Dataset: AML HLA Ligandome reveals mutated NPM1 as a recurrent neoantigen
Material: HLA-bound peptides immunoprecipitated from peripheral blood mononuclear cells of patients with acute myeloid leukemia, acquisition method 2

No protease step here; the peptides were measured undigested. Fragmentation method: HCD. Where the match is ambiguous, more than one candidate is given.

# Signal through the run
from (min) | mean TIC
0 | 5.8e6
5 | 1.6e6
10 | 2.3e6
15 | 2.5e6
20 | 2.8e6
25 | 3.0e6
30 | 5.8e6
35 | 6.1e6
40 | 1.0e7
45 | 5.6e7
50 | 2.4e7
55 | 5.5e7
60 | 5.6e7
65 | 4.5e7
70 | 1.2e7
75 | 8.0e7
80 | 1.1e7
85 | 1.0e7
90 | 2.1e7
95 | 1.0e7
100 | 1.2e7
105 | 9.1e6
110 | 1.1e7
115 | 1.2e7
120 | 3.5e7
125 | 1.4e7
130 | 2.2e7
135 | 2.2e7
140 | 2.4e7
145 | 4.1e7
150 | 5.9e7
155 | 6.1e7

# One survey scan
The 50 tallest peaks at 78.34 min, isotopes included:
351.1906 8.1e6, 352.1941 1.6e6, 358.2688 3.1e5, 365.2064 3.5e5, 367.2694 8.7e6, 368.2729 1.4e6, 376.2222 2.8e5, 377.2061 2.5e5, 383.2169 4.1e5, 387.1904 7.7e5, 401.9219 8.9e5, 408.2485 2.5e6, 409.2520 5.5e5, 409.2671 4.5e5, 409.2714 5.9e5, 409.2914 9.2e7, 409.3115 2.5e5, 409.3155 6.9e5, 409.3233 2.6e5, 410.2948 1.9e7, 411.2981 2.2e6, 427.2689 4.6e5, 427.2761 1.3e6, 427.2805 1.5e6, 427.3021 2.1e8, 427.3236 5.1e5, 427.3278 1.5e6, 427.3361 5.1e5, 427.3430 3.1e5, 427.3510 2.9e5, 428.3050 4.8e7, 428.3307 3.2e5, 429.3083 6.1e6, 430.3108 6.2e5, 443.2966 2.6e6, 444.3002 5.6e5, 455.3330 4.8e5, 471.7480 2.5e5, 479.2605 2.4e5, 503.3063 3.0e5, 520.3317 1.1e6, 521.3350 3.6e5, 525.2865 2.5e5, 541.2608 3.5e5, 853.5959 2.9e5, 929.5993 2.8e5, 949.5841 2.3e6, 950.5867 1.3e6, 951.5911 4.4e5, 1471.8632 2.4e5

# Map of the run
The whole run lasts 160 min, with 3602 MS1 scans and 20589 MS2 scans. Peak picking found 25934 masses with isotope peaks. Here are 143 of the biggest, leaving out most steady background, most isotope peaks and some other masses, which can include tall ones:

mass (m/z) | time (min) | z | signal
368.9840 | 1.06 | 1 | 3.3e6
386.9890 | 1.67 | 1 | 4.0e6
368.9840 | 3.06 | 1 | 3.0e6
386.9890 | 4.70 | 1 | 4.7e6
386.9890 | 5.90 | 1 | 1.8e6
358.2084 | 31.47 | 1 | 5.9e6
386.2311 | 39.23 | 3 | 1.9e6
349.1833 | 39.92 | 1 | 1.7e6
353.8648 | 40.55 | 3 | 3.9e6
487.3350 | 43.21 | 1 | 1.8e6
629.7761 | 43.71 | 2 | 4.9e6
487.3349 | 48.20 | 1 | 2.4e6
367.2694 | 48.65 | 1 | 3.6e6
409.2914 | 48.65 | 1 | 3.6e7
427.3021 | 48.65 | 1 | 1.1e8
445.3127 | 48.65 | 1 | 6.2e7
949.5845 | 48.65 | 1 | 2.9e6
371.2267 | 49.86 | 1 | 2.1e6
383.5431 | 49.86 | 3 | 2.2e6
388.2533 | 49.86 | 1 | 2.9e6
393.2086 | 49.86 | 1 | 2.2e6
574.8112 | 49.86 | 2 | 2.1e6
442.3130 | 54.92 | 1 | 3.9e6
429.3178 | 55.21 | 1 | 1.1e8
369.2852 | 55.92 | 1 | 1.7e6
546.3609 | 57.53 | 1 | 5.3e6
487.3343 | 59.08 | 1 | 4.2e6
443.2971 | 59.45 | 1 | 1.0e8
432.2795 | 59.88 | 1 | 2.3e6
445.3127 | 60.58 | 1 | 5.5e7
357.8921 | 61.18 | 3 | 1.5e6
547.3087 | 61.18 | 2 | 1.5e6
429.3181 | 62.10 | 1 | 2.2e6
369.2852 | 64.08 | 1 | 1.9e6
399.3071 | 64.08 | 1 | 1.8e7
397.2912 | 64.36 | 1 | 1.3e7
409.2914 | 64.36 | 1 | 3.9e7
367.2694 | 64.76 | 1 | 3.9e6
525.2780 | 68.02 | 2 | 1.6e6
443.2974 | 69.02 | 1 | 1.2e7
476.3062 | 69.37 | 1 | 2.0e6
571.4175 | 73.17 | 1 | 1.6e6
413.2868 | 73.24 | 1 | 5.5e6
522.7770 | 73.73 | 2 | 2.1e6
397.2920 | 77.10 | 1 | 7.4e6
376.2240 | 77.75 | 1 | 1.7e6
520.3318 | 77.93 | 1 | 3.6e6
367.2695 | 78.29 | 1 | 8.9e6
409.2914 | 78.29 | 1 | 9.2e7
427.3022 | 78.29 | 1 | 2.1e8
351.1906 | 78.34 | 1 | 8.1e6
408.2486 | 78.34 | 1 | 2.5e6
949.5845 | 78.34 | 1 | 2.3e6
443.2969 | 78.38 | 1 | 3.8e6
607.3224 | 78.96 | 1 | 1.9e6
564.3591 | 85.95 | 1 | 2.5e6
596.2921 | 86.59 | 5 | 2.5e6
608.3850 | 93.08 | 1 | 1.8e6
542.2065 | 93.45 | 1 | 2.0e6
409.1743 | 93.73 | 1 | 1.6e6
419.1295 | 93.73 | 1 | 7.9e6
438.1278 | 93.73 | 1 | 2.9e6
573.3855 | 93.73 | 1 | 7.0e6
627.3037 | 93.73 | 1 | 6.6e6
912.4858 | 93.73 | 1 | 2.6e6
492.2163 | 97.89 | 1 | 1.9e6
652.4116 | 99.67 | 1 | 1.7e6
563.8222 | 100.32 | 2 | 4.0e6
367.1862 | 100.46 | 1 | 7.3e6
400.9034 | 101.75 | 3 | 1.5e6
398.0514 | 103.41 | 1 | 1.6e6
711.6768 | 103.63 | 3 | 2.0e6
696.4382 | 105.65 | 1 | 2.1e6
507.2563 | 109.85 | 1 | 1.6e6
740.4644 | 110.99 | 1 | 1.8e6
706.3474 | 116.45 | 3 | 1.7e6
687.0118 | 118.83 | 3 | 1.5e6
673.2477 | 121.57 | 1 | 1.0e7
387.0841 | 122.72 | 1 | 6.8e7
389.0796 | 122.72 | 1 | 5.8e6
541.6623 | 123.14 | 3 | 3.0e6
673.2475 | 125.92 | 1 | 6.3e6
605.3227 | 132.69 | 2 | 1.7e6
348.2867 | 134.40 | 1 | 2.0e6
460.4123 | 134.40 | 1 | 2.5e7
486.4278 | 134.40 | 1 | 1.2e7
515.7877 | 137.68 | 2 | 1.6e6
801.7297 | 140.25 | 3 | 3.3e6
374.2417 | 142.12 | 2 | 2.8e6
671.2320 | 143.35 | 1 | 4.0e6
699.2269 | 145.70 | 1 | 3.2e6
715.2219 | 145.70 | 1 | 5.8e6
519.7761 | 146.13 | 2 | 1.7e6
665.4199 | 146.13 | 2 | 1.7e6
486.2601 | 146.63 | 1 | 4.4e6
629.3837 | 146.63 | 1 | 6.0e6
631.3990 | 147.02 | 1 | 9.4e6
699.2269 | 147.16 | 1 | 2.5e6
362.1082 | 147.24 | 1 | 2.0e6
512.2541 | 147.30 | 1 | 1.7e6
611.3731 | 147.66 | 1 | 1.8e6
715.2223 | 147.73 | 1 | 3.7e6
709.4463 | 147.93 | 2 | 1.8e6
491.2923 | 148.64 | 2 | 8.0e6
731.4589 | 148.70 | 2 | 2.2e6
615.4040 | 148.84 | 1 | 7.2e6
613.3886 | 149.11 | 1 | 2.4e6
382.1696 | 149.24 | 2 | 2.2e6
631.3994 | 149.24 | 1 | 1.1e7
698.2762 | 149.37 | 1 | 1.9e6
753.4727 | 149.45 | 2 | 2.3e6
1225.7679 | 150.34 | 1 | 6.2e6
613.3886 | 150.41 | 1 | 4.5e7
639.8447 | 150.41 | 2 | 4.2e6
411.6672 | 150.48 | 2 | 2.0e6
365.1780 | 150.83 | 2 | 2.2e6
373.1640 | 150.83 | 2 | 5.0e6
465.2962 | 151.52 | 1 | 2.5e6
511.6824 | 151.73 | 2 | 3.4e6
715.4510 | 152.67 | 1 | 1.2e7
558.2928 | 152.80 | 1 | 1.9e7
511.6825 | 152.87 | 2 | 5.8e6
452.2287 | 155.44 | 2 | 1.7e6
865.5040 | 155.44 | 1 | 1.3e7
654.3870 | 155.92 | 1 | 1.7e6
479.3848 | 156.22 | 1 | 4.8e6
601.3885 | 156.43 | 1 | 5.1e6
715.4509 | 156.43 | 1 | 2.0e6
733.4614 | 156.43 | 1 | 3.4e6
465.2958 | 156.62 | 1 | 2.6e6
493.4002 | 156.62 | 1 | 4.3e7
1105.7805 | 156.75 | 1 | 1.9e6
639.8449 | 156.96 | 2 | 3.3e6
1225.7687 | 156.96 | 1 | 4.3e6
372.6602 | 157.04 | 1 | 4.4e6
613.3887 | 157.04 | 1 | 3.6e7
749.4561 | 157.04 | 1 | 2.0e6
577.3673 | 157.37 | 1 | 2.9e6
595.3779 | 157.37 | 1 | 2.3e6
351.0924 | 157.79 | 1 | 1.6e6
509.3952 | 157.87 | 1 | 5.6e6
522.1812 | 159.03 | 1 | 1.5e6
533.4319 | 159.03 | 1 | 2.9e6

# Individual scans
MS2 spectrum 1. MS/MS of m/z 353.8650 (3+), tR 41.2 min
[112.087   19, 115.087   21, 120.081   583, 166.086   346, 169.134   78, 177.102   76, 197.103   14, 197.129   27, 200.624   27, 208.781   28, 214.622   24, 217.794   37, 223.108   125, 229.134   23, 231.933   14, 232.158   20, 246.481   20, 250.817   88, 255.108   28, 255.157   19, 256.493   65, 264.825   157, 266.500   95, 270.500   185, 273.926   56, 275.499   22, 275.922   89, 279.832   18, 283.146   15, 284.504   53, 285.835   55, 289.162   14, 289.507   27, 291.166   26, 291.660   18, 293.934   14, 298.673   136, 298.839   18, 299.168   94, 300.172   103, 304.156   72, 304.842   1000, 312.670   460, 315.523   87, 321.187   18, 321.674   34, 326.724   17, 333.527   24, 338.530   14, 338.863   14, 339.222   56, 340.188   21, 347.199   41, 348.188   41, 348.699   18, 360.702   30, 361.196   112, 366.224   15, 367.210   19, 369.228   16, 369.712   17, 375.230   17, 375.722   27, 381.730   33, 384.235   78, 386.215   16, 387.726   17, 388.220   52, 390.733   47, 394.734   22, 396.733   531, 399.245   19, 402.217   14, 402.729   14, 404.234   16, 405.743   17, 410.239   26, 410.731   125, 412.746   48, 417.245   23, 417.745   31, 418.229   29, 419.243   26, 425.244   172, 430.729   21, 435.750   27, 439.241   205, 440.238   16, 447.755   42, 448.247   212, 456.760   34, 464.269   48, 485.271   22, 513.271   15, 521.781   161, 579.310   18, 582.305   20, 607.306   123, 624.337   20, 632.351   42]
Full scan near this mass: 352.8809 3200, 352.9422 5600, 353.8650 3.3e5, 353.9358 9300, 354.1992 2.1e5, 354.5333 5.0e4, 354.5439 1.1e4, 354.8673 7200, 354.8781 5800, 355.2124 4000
Candidates, best first:
1) DRRGRPVGF [99%]
Source protein: Heterogeneous nuclear ribonucleoprotein K (HNRNPK, P61978)
Identified fragments: 112.087 imm(R-17) | 120.081 imm(F) | 166.086 y1 | 214.622 b3^2+ | 223.108 y2 | 255.108 b2-17 | 312.670 b5-17^2+ | 315.523 y8^3+ | 321.187 b5^2+ | 348.188 precursor-17^3+ | 360.702 b6-18^2+ | 361.196 b6-17^2+ | 369.712 b6^2+ | 386.215 y7-17^2+ | 394.734 y7^2+ | 410.239 b7-18^2+ | 410.731 b7-17^2+ | 419.243 b7^2+ | 439.241 b8-17^2+ | 447.755 b8^2+ | 464.269 y8-17^2+ | 624.337 b5-17 | 632.351 y6

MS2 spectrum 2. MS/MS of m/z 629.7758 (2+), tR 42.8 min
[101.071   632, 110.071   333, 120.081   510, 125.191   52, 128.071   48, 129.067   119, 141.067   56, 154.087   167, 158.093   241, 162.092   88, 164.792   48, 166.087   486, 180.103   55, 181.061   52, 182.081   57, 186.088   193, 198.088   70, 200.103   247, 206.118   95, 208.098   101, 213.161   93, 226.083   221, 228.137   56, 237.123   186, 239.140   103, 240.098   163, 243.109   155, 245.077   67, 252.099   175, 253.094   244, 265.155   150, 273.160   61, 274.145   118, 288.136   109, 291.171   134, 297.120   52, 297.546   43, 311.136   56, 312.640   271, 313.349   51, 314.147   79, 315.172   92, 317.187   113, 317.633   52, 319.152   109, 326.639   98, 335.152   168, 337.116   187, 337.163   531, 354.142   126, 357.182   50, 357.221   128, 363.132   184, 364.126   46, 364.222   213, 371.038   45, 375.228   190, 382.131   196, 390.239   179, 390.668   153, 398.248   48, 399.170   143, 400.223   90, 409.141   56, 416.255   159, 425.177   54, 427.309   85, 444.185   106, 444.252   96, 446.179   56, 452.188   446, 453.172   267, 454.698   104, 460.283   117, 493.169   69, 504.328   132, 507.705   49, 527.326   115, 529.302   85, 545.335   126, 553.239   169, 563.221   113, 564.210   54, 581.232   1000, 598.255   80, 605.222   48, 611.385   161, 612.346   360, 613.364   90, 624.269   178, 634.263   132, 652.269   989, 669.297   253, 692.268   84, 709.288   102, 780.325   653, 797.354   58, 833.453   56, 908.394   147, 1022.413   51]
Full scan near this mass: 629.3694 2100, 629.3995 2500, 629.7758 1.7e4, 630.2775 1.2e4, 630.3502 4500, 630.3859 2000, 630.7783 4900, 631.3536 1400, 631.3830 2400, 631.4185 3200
Candidates, best first:
1) AQHDEAQQNAF [99%]
Source protein: Immunoglobulin G-binding protein A (spa, P38507, Staphylococcus aureus), a common contaminant
Identified fragments: 101.071 imm(Q) | 110.071 imm(H) | 120.081 imm(F) | 166.087 y1 | 200.103 b2 | 237.123 y2 | 314.147 int. QNA | 317.633 b6-18^2+ | 319.152 b3-18 | 326.639 b6^2+ | 337.163 b3 | 390.668 b7^2+ | 446.179 b8-17^2+ | 452.188 b4 | 453.172 int. HDEA | 454.698 b8^2+ | 553.239 a5 | 563.221 b5-18 | 564.210 b5-17 | 581.232 b5 | 634.263 b6-18 | 652.269 b6 | 780.325 b7 | 908.394 b8

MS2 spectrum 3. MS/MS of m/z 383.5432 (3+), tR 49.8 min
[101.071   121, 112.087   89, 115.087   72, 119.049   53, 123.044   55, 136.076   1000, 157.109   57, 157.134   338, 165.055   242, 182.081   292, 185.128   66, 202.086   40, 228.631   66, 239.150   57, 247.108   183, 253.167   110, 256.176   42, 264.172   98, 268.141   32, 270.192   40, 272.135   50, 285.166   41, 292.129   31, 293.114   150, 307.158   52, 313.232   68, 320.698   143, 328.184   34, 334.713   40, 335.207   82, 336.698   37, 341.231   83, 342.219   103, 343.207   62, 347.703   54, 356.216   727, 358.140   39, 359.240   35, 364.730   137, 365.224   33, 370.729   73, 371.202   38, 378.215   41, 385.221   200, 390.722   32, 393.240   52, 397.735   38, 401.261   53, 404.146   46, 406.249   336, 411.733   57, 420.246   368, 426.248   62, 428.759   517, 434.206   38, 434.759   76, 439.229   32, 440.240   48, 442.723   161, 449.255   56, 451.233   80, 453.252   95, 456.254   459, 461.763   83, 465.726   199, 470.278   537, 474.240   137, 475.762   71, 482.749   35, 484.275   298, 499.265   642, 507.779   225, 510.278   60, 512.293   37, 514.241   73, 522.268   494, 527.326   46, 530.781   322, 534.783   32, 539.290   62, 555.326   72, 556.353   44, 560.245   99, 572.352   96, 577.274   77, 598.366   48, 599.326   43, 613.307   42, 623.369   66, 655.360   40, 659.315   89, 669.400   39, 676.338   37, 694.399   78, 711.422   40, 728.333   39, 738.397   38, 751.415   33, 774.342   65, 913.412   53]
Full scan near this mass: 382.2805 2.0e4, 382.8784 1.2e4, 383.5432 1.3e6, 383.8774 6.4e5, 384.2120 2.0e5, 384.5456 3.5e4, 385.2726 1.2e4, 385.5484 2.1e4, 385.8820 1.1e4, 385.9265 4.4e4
Candidates, best first:
1) ALRDVRQQY [99%]
Source protein: Vimentin (VIM, P08670)
Identified fragments: 101.071 imm(Q) | 112.087 imm(R-17) | 136.076 imm(Y) | 157.134 a2 | 182.081 y1 | 185.128 b2 | 228.631 b4^2+ | 292.129 y2-18 | 293.114 y2-17 | 313.232 a3 | 341.231 b3 | 347.703 b6-17^2+ | 356.216 b6^2+ | 371.202 int. RDV | 385.221 int. LRD | 411.733 b7-17^2+ | 420.246 b7^2+ | 439.229 b4-17 | 456.254 b4 | 474.240 y7-17^2+ | 475.762 b8-17^2+ | 482.749 y7^2+ | 484.275 b8^2+ | 499.265 int. DVRQ | 512.293 int. VRQQ | 527.326 a5 | 530.781 y8-17^2+ | 539.290 y8^2+ | 555.326 b5 | 577.274 y4-17 | 676.338 y5-17 | 694.399 b6-17 | 711.422 b6

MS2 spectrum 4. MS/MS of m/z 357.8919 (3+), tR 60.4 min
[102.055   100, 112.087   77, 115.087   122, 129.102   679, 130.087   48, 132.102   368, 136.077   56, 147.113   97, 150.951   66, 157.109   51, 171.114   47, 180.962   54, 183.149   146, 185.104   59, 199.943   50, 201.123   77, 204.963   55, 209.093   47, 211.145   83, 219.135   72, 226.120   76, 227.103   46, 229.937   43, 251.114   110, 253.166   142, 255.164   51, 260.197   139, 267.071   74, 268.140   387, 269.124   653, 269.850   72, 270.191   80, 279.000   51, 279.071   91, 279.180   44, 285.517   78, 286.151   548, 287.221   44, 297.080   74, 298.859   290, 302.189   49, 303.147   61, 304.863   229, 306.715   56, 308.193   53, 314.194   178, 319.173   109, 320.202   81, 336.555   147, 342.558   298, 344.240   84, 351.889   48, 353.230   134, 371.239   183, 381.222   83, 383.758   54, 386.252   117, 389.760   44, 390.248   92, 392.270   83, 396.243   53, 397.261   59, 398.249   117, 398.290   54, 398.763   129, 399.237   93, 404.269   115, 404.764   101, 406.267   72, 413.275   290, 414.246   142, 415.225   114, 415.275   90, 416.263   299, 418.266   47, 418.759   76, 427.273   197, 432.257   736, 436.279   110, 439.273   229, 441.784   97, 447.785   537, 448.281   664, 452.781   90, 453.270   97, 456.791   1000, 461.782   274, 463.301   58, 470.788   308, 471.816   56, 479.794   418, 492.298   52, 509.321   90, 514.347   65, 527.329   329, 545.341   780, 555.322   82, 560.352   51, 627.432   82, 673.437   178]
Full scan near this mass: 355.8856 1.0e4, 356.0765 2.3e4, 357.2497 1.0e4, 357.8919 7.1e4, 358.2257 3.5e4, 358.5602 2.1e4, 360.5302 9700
Candidates, best first:
1) ERLKIRGSL [99%]
Source protein: Small ribosomal subunit protein eS25 (RPS25, P62851)
Identified fragments: 102.055 a1 | 112.087 imm(R-17) | 132.102 y1 | 201.123 y2-18 | 219.135 y2 | 255.164 b4-18^2+ | 268.140 b2-18 | 269.124 b2-17 | 286.151 b2 | 351.889 precursor-18^3+ | 371.239 a3 | 381.222 b3-18 | 389.760 b6-18^2+ | 390.248 b6-17^2+ | 398.290 int. RLK | 398.763 b6^2+ | 399.237 b3 | 414.246 y4-18 | 418.266 b7-18^2+ | 418.759 b7-17^2+ | 427.273 b7^2+ | 432.257 y4 | 461.782 b8-18^2+ | 463.301 y8-17^2+ | 470.788 b8^2+ | 471.816 y8^2+ | 509.321 b4-18 | 527.329 b4 | 545.341 y5 | 673.437 y6

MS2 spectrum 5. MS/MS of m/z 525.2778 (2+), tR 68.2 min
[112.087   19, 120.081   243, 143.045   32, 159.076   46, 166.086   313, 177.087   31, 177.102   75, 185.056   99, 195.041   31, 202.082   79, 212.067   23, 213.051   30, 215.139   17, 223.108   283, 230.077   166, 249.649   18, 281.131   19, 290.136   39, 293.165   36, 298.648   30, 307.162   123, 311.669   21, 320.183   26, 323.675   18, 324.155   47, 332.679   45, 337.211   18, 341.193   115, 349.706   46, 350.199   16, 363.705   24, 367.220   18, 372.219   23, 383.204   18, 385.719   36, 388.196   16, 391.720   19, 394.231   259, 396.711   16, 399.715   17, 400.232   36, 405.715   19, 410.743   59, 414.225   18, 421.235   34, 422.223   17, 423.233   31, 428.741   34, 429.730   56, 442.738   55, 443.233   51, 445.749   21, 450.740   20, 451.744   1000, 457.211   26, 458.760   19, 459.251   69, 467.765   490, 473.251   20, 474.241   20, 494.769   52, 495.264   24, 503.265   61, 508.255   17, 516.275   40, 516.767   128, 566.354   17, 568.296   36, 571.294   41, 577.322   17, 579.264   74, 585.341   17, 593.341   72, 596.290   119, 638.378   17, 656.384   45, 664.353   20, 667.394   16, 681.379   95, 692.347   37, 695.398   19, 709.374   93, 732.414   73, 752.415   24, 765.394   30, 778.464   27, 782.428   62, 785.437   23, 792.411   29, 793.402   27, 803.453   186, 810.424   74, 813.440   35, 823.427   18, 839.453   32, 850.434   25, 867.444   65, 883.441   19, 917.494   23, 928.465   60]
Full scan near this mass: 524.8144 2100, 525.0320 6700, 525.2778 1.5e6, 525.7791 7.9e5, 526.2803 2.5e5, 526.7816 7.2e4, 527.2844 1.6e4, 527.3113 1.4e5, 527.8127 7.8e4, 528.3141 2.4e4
Candidates, best first:
1) DNARRLTGF [99%]
Source protein: Glutamine synthetase (GLUL, P15104)
Identified fragments: 112.087 imm(R-17) | 120.081 imm(F) | 159.076 int. TG | 166.086 y1 | 202.082 a2 | 212.067 b2-18 | 213.051 b2-17 | 215.139 int. LT | 223.108 y2 | 230.077 b2 | 298.648 b5-17^2+ | 307.162 b5^2+ | 324.155 y3 | 363.705 b6^2+ | 405.715 b7-17^2+ | 410.743 y7^2+ | 414.225 b7^2+ | 442.738 b8^2+ | 457.211 b4 | 458.760 y8-18^2+ | 459.251 y8-17^2+ | 467.765 y8^2+ | 516.275 precursor-18^2+ | 516.767 precursor-17^2+ | 593.341 y5 | 596.290 b5-17 | 709.374 b6-17 | 732.414 y6-17 | 803.453 y7-17 | 810.424 b7-17 | 867.444 b8-17 | 917.494 y8-17

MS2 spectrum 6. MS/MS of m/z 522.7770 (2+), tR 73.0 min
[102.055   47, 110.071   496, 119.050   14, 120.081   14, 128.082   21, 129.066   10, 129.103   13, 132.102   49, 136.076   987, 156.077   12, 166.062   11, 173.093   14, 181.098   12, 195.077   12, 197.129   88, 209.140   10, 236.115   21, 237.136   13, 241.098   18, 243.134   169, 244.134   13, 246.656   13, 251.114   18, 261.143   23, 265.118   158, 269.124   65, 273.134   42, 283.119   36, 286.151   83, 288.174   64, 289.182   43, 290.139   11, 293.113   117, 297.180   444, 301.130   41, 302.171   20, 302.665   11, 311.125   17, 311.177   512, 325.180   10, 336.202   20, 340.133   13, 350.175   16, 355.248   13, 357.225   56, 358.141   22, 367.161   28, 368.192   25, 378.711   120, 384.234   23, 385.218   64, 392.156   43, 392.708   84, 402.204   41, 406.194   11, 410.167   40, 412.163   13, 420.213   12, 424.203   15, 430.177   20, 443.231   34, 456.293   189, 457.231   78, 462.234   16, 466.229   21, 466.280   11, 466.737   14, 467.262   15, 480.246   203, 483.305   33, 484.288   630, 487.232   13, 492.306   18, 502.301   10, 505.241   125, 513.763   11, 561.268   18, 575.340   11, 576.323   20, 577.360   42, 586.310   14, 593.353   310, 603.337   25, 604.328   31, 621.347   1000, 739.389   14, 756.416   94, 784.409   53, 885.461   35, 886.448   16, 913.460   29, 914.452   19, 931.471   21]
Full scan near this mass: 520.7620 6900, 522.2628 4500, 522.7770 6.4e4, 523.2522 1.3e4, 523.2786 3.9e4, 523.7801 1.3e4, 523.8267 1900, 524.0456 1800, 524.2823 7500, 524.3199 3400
Candidates, best first:
1) ERVVHYEI [99%]
Source protein: NADH dehydrogenase [ubiquinone] 1 beta subcomplex subunit 8, mitochondrial (NDUFB8, O95169)
Identified fragments: 102.055 a1 | 110.071 imm(H) | 132.102 y1 | 136.076 imm(Y) | 209.140 int. VH-28 | 237.136 int. VH | 243.134 y2-18 | 261.143 y2 | 265.118 int. YE-28 | 269.124 b2-17 | 273.134 int. HY-28 | 286.151 b2 | 293.113 int. YE | 301.130 int. HY | 302.171 b5-18^2+ | 302.665 b5-17^2+ | 311.177 b5^2+ | 336.202 int. VVH | 355.248 int. RVV | 357.225 a3 | 368.192 b3-17 | 385.218 b3 | 392.708 b6^2+ | 406.194 y3-18 | 424.203 y3 | 456.293 a4 | 457.231 b7^2+ | 466.280 b4-18 | 467.262 b4-17 | 484.288 b4 | 492.306 int. RVVH | 561.268 y4 | 593.353 a5 | 603.337 b5-18 | 604.328 b5-17 | 621.347 b5 | 756.416 a6 | 784.409 b6 | 885.461 a7 | 913.460 b7

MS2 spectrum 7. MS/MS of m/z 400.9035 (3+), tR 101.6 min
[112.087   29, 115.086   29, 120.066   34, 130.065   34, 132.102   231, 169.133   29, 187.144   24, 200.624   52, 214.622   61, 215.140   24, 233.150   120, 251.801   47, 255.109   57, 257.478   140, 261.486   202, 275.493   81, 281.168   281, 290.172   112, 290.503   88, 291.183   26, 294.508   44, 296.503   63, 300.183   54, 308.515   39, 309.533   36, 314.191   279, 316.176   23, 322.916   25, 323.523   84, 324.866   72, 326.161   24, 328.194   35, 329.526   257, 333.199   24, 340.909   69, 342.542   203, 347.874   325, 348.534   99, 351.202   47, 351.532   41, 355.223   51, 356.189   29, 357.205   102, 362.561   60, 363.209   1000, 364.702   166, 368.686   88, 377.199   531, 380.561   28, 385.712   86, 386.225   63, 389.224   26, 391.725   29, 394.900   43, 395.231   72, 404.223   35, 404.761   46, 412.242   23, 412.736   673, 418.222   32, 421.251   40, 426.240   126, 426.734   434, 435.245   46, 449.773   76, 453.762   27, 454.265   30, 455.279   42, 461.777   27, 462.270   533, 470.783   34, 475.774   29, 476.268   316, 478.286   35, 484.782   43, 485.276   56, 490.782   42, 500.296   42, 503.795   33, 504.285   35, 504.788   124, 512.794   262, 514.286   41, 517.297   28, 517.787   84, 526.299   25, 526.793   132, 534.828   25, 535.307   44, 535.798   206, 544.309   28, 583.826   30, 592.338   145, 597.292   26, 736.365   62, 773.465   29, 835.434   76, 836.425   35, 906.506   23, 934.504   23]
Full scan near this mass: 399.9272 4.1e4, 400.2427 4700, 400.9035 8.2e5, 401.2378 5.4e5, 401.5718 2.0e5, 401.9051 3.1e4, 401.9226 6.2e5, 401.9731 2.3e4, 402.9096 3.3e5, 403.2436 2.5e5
Candidates, best first:
1) DRRWRVVTL [99%]
Source protein: Structural maintenance of chromosomes protein 4 (SMC4, Q9NTJ3)
Identified fragments: 112.087 imm(R-17) | 132.102 y1 | 214.622 b3^2+ | 215.140 y2-18 | 233.150 y2 | 255.109 b2-17 | 362.561 y8^3+ | 377.199 b5-17^2+ | 385.712 b5^2+ | 394.900 precursor-18^3+ | 395.231 precursor-17^3+ | 426.240 b6-18^2+ | 426.734 b6-17^2+ | 435.245 b6^2+ | 475.774 b7-18^2+ | 476.268 b7-17^2+ | 484.782 b7^2+ | 526.299 b8-18^2+ | 526.793 b8-17^2+ | 534.828 y8-17^2+ | 535.307 b8^2+ | 597.292 b4-17 | 773.465 y6

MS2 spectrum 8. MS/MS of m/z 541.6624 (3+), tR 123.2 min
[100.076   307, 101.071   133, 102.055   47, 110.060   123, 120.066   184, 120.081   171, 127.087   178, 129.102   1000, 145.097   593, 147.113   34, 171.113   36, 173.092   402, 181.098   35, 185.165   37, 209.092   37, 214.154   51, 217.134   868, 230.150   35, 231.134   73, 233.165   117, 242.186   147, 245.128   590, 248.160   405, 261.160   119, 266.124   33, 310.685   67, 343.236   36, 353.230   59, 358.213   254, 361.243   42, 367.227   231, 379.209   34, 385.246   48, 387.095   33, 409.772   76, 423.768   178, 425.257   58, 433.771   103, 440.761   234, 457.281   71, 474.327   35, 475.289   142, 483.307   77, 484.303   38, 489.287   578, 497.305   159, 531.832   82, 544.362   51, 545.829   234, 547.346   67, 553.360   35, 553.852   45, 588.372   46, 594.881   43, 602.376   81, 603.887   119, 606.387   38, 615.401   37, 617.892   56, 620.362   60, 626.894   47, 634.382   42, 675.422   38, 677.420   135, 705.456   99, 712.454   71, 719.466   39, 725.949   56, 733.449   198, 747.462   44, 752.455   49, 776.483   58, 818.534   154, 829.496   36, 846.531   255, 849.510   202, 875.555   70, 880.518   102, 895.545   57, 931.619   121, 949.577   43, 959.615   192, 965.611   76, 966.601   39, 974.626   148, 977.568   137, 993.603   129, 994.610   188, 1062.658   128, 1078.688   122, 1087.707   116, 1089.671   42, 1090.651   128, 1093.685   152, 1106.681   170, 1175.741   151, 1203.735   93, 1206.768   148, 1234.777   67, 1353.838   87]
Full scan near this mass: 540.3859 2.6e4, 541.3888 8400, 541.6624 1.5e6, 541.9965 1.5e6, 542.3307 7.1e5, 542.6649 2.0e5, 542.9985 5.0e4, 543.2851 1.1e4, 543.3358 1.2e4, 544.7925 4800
Candidates, best first:
1) ATPFLVVRHQLLKT [99%]
Source protein: Cytochrome c oxidase subunit 7C, mitochondrial (COX7C, P15954)
Identified fragments: 101.071 imm(Q) | 102.055 y1-18 | 120.066 y1 | 120.081 imm(F) | 145.097 a2 | 173.092 b2 | 230.150 y2-18 | 231.134 y2-17 | 248.160 y2 | 343.236 y3-18 | 358.213 int. PFL | 361.243 y3 | 379.209 int. HQL | 433.771 b8-18^2+ | 457.281 int. PFLV | 474.327 y4 | 484.303 y12^3+ | 547.346 y9^2+ | 594.881 y10-18^2+ | 603.887 y10^2+ | 677.420 y11^2+ | 712.454 int. PFLVVR | 725.949 y12^2+ | 752.455 b13^2+ | 895.545 y7 | 994.610 y8 | 1093.685 y9 | 1206.768 y10 | 1353.838 y11

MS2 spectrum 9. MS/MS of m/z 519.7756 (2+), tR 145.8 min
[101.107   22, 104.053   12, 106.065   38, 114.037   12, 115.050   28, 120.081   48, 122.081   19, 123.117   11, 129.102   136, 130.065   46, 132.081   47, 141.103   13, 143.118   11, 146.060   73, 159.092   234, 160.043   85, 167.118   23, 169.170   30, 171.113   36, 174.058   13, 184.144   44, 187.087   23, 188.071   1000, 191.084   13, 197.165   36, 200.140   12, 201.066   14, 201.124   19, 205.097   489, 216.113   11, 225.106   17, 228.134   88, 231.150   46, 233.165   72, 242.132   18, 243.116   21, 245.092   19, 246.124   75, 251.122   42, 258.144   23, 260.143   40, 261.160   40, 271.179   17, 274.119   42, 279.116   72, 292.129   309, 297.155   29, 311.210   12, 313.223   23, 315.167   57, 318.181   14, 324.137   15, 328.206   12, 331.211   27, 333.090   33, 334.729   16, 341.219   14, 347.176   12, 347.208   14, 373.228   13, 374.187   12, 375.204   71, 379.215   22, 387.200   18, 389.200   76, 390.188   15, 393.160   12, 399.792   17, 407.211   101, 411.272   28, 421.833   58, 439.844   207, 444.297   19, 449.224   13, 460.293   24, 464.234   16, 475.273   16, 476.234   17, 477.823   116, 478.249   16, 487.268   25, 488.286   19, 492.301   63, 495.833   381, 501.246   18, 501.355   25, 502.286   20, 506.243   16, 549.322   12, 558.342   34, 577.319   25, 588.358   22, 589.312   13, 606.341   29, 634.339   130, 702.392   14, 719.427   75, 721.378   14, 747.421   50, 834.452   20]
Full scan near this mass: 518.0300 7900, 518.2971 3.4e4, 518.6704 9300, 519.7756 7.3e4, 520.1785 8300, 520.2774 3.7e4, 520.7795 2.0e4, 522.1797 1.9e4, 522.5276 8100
Candidates, best first:
1) KMFIGGLSW [99%]
Source protein: Heterogeneous nuclear ribonucleoprotein D-like (HNRNPDL, O14979) (or a close relative)
Identified fragments: 101.107 a1 | 104.053 imm(M) | 120.081 imm(F) | 159.092 imm(W) | 187.087 y1-18 | 205.097 y1 | 228.134 int. IGG | 242.132 b2-18 | 243.116 b2-17 | 258.144 int. GLS | 260.143 b2 | 274.119 y2-18 | 292.129 y2 | 315.167 int. GGLS | 318.181 int. FIG | 341.219 int. IGGL | 375.204 int. FIGG | 379.215 a3 | 387.200 y3-18 | 389.200 b3-18 | 390.188 b3-17 | 407.211 b3 | 449.224 int. MFIG | 501.246 y5-18 | 502.286 b4-18 | 549.322 a5 | 577.319 b5 | 606.341 a6 | 634.339 b6 | 719.427 a7 | 747.421 b7 | 834.452 b8

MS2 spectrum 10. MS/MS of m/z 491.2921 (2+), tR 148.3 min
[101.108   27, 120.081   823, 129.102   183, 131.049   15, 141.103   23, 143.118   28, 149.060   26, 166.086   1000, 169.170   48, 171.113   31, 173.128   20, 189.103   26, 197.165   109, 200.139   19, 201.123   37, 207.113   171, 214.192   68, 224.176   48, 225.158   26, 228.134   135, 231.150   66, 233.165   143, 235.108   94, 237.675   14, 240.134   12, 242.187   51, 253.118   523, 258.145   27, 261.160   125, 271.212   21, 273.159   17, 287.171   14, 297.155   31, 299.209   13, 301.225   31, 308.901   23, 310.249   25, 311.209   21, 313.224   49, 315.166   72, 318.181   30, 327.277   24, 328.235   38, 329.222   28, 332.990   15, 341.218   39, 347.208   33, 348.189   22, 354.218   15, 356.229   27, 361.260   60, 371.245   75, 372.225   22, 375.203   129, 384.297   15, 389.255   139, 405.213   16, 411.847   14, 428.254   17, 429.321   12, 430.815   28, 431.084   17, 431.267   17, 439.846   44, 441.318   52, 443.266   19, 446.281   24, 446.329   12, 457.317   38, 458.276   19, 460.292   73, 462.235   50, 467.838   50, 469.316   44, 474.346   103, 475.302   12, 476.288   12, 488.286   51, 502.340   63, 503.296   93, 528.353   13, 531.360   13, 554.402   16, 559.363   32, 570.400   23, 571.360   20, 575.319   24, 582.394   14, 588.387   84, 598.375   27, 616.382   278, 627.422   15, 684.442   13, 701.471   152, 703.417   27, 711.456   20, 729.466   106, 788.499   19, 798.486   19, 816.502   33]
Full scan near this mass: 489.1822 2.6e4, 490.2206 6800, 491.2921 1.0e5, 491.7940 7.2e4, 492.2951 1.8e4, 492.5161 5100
Candidates, best first:
1) KLFIGGLSF [99%]
Source protein: Heterogeneous nuclear ribonucleoproteins A2/B1 (HNRNPA2B1, P22626) (or a close relative)
Identified fragments: 101.108 a1 | 120.081 imm(F) | 143.118 int. IG-28 | 166.086 y1 | 171.113 int. IG | 173.128 int. LS-28 | 201.123 int. LS | 214.192 a2 | 224.176 b2-18 | 225.158 b2-17 | 228.134 int. IGG | 233.165 int. LF-28 | 235.108 y2-18 | 240.134 int. GLS-18 | 242.187 b2 | 253.118 y2 | 258.145 int. GLS | 261.160 int. LF | 315.166 int. GGLS | 318.181 int. FIG | 341.218 int. IGGL | 348.189 y3-18 | 356.229 b7-18^2+ | 361.260 a3 | 371.245 b3-18 | 372.225 b3-17 | 375.203 int. FIGG | 389.255 b3 | 405.213 y4-18 | 431.267 int. LFIG | 462.235 y5-18 | 474.346 a4 | 502.340 b4 | 559.363 b5 | 575.319 y6-18 | 588.387 a6 | 598.375 b6-18 | 616.382 b6 | 701.471 a7 | 711.456 b7-18 | 729.466 b7 | 788.499 a8 | 798.486 b8-18 | 816.502 b8

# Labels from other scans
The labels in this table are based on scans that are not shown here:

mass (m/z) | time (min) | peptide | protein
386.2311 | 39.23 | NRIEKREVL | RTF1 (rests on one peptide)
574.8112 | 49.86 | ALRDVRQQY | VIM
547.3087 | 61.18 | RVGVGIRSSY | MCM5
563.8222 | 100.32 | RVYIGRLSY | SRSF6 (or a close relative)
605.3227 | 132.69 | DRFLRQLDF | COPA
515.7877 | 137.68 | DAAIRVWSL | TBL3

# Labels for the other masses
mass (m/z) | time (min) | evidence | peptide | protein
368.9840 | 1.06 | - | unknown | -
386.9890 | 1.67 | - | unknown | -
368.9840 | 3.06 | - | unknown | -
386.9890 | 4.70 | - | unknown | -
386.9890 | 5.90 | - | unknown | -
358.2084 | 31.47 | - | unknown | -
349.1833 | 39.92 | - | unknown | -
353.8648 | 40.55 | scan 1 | DRRGRPVGF | HNRNPK
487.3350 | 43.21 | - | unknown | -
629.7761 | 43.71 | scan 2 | AQHDEAQQNAF | spa of Staphylococcus aureus, a contaminant
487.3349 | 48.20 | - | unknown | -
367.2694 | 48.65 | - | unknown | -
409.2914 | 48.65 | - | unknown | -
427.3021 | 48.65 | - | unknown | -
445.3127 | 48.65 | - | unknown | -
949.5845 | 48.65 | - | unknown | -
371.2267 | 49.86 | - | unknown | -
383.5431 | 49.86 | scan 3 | ALRDVRQQY | VIM
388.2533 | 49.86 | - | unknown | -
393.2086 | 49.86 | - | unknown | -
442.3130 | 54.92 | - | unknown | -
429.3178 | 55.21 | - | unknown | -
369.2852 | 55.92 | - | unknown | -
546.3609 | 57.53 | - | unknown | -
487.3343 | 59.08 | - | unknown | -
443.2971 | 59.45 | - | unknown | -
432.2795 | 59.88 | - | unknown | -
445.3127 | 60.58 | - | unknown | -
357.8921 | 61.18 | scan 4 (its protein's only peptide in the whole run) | ERLKIRGSL | RPS25 (rests on one peptide)
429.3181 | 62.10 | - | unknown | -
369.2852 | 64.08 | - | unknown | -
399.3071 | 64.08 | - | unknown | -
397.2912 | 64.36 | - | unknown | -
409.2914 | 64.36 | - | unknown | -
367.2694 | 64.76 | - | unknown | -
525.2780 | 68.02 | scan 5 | DNARRLTGF | GLUL
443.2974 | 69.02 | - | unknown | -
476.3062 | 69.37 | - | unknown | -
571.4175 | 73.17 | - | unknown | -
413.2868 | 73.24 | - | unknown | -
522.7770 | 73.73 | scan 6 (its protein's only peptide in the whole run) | ERVVHYEI | NDUFB8 (rests on one peptide)
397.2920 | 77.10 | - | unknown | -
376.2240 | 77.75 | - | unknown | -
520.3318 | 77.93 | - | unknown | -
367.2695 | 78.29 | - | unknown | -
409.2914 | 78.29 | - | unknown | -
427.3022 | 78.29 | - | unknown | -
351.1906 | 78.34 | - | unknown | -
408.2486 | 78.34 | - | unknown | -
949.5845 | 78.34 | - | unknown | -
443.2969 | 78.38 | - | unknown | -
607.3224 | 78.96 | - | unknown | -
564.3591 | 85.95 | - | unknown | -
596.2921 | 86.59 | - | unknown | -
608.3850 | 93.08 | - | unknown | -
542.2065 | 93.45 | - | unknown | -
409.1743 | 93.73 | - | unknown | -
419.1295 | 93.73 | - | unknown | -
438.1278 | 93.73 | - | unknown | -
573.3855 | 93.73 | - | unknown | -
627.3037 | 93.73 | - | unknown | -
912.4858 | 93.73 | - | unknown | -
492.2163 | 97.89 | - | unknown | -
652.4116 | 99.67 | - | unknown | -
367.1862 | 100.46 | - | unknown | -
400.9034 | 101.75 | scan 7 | DRRWRVVTL | SMC4
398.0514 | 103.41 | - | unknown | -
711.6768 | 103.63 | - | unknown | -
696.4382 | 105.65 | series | probably an ethoxylated polymer, in a series with steps of C2H4O | -
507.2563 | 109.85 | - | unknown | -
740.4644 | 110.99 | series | probably an ethoxylated polymer, in a series with steps of C2H4O | -
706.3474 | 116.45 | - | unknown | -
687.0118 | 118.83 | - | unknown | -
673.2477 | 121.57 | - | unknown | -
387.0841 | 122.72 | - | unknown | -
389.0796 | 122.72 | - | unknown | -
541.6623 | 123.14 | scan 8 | ATPFLVVRHQLLKT | COX7C
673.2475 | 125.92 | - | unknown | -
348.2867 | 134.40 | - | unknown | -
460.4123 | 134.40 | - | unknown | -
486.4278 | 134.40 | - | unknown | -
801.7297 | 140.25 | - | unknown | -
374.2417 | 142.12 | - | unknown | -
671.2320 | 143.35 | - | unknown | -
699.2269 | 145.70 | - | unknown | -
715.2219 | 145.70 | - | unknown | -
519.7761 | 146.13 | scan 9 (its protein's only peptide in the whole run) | KMFIGGLSW | HNRNPDL (or a close relative) (rests on one peptide)
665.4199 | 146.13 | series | probably an ethoxylated polymer, in a series with steps of C2H4O | -
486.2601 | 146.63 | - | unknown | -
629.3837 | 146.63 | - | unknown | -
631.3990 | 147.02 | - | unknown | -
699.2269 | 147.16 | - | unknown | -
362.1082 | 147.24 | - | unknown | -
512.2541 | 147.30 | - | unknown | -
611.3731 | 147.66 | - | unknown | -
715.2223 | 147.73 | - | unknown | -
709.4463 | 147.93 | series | probably an ethoxylated polymer, in a series with steps of C2H4O | -
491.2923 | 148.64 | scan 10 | KLFIGGLSF | HNRNPA2B1 (or a close relative)
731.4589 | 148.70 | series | probably an ethoxylated polymer, in a series with steps of C2H4O | -
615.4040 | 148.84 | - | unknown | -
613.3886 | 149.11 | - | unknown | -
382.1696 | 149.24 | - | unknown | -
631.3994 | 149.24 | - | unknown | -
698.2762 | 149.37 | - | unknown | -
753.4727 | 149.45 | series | probably an ethoxylated polymer, in a series with steps of C2H4O | -
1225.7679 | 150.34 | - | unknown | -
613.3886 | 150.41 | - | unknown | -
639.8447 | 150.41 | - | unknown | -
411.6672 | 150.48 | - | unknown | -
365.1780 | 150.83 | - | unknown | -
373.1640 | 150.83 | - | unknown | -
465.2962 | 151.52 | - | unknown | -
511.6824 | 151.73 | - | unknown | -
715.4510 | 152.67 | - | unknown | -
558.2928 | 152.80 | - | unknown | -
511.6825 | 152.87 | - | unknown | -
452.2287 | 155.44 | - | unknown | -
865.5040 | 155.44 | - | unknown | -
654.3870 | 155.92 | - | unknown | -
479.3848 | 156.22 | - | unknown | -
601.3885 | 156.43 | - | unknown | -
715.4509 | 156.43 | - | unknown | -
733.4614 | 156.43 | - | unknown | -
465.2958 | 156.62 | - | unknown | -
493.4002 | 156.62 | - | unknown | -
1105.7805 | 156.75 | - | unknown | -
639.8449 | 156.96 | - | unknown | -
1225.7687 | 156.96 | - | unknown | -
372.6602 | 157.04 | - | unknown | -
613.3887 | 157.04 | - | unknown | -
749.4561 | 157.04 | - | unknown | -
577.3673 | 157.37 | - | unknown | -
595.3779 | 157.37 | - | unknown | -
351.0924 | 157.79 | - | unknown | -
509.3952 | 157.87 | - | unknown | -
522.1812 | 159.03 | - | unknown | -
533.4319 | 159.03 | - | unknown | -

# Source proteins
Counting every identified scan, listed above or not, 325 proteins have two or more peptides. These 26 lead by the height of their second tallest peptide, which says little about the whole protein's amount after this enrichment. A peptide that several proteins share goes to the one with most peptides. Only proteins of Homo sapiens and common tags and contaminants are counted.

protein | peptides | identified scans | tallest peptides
Heterogeneous nuclear ribonucleoprotein K (HNRNPK, P61978) | 4 | 19 | 3.9e6 1.5e6 1.6e5
Cytochrome c oxidase subunit 7C, mitochondrial (COX7C, P15954) | 5 | 18 | 3.0e6 1.4e6 1.3e6
Vimentin (VIM, P08670) | 50 | 152 | 2.2e6 1.3e6 8.4e5
Immunoglobulin G-binding protein A (spa, P38507, Staphylococcus aureus), a common contaminant | 14 | 40 | 4.9e6 4.8e5 4.1e5
WD repeat-containing protein 18 (WDR18, Q9BV38) | 2 | 6 | 5.1e5 4.0e5
Guanine nucleotide-binding protein G(s) subunit alpha isoforms short (GNAS, P63092) | 4 | 12 | 5.5e5 3.7e5 4.9e4
Histone H3.1 (H3C1, P68431) (or a close relative) | 6 | 18 | 3.3e5 2.8e5 1.5e5
General transcription factor II-I (GTF2I, P78347) | 2 | 12 | 2.2e6 2.7e5
Endoplasmin (HSP90B1, P14625) | 3 | 15 | 1.1e6 2.5e5 2.4e5
Large ribosomal subunit protein eL34 (RPL34, P49207) | 3 | 10 | 5.8e5 2.5e5 1.6e4
Protein diaphanous homolog 1 (DIAPH1, O60610) | 3 | 10 | 3.5e5 2.4e5 3.4e4
Thioredoxin-interacting protein (TXNIP, Q9H3M7) | 3 | 11 | 2.2e5 2.1e5 5.0e4
U5 small nuclear ribonucleoprotein 200 kDa helicase (SNRNP200, O75643) | 6 | 21 | 6.7e5 2.0e5 8.8e4
Catenin beta-1 (CTNNB1, P35222) | 5 | 15 | 5.8e5 2.0e5 4.7e4
Heterogeneous nuclear ribonucleoproteins A2/B1 (HNRNPA2B1, P22626) | 5 | 14 | 8.0e6 2.0e5 3.9e4
Septin-7 (SEPTIN7, Q16181) | 4 | 13 | 3.5e5 2.0e5 1.7e5
Glutamine synthetase (GLUL, P15104) | 2 | 9 | 1.6e6 2.0e5
Protein Atg16l2 (ATG16L2, Q8NAA4) | 2 | 12 | 2.8e5 1.9e5
S-adenosylmethionine synthase isoform type-2 (MAT2A, P31153) | 2 | 10 | 1.1e6 1.9e5
Carnitine O-palmitoyltransferase 1, liver isoform (CPT1A, P50416) | 2 | 14 | 1.2e6 1.7e5
DNA replication licensing factor MCM5 (MCM5, P33992) | 3 | 12 | 1.5e6 1.6e5 2.0e4
Mitochondrial outer membrane protein SLC25A46 (SLC25A46, Q96AG3) | 2 | 6 | 3.6e5 1.6e5
Cytochrome c oxidase subunit 7A2, mitochondrial (COX7A2, P14406) | 3 | 8 | 3.5e5 1.5e5 6.2e4
Unconventional myosin-XVIIIa (MYO18A, Q92614) | 2 | 8 | 3.3e5 1.5e5
Protein spinster homolog 3 (SPNS3, Q6ZMD2) | 2 | 7 | 3.2e5 1.5e5
Serine/threonine-protein phosphatase 2A 65 kDa regulatory subunit A alpha isoform (PPP2R1A, P30153) (or a close relative) | 2 | 5 | 1.9e5 1.5e5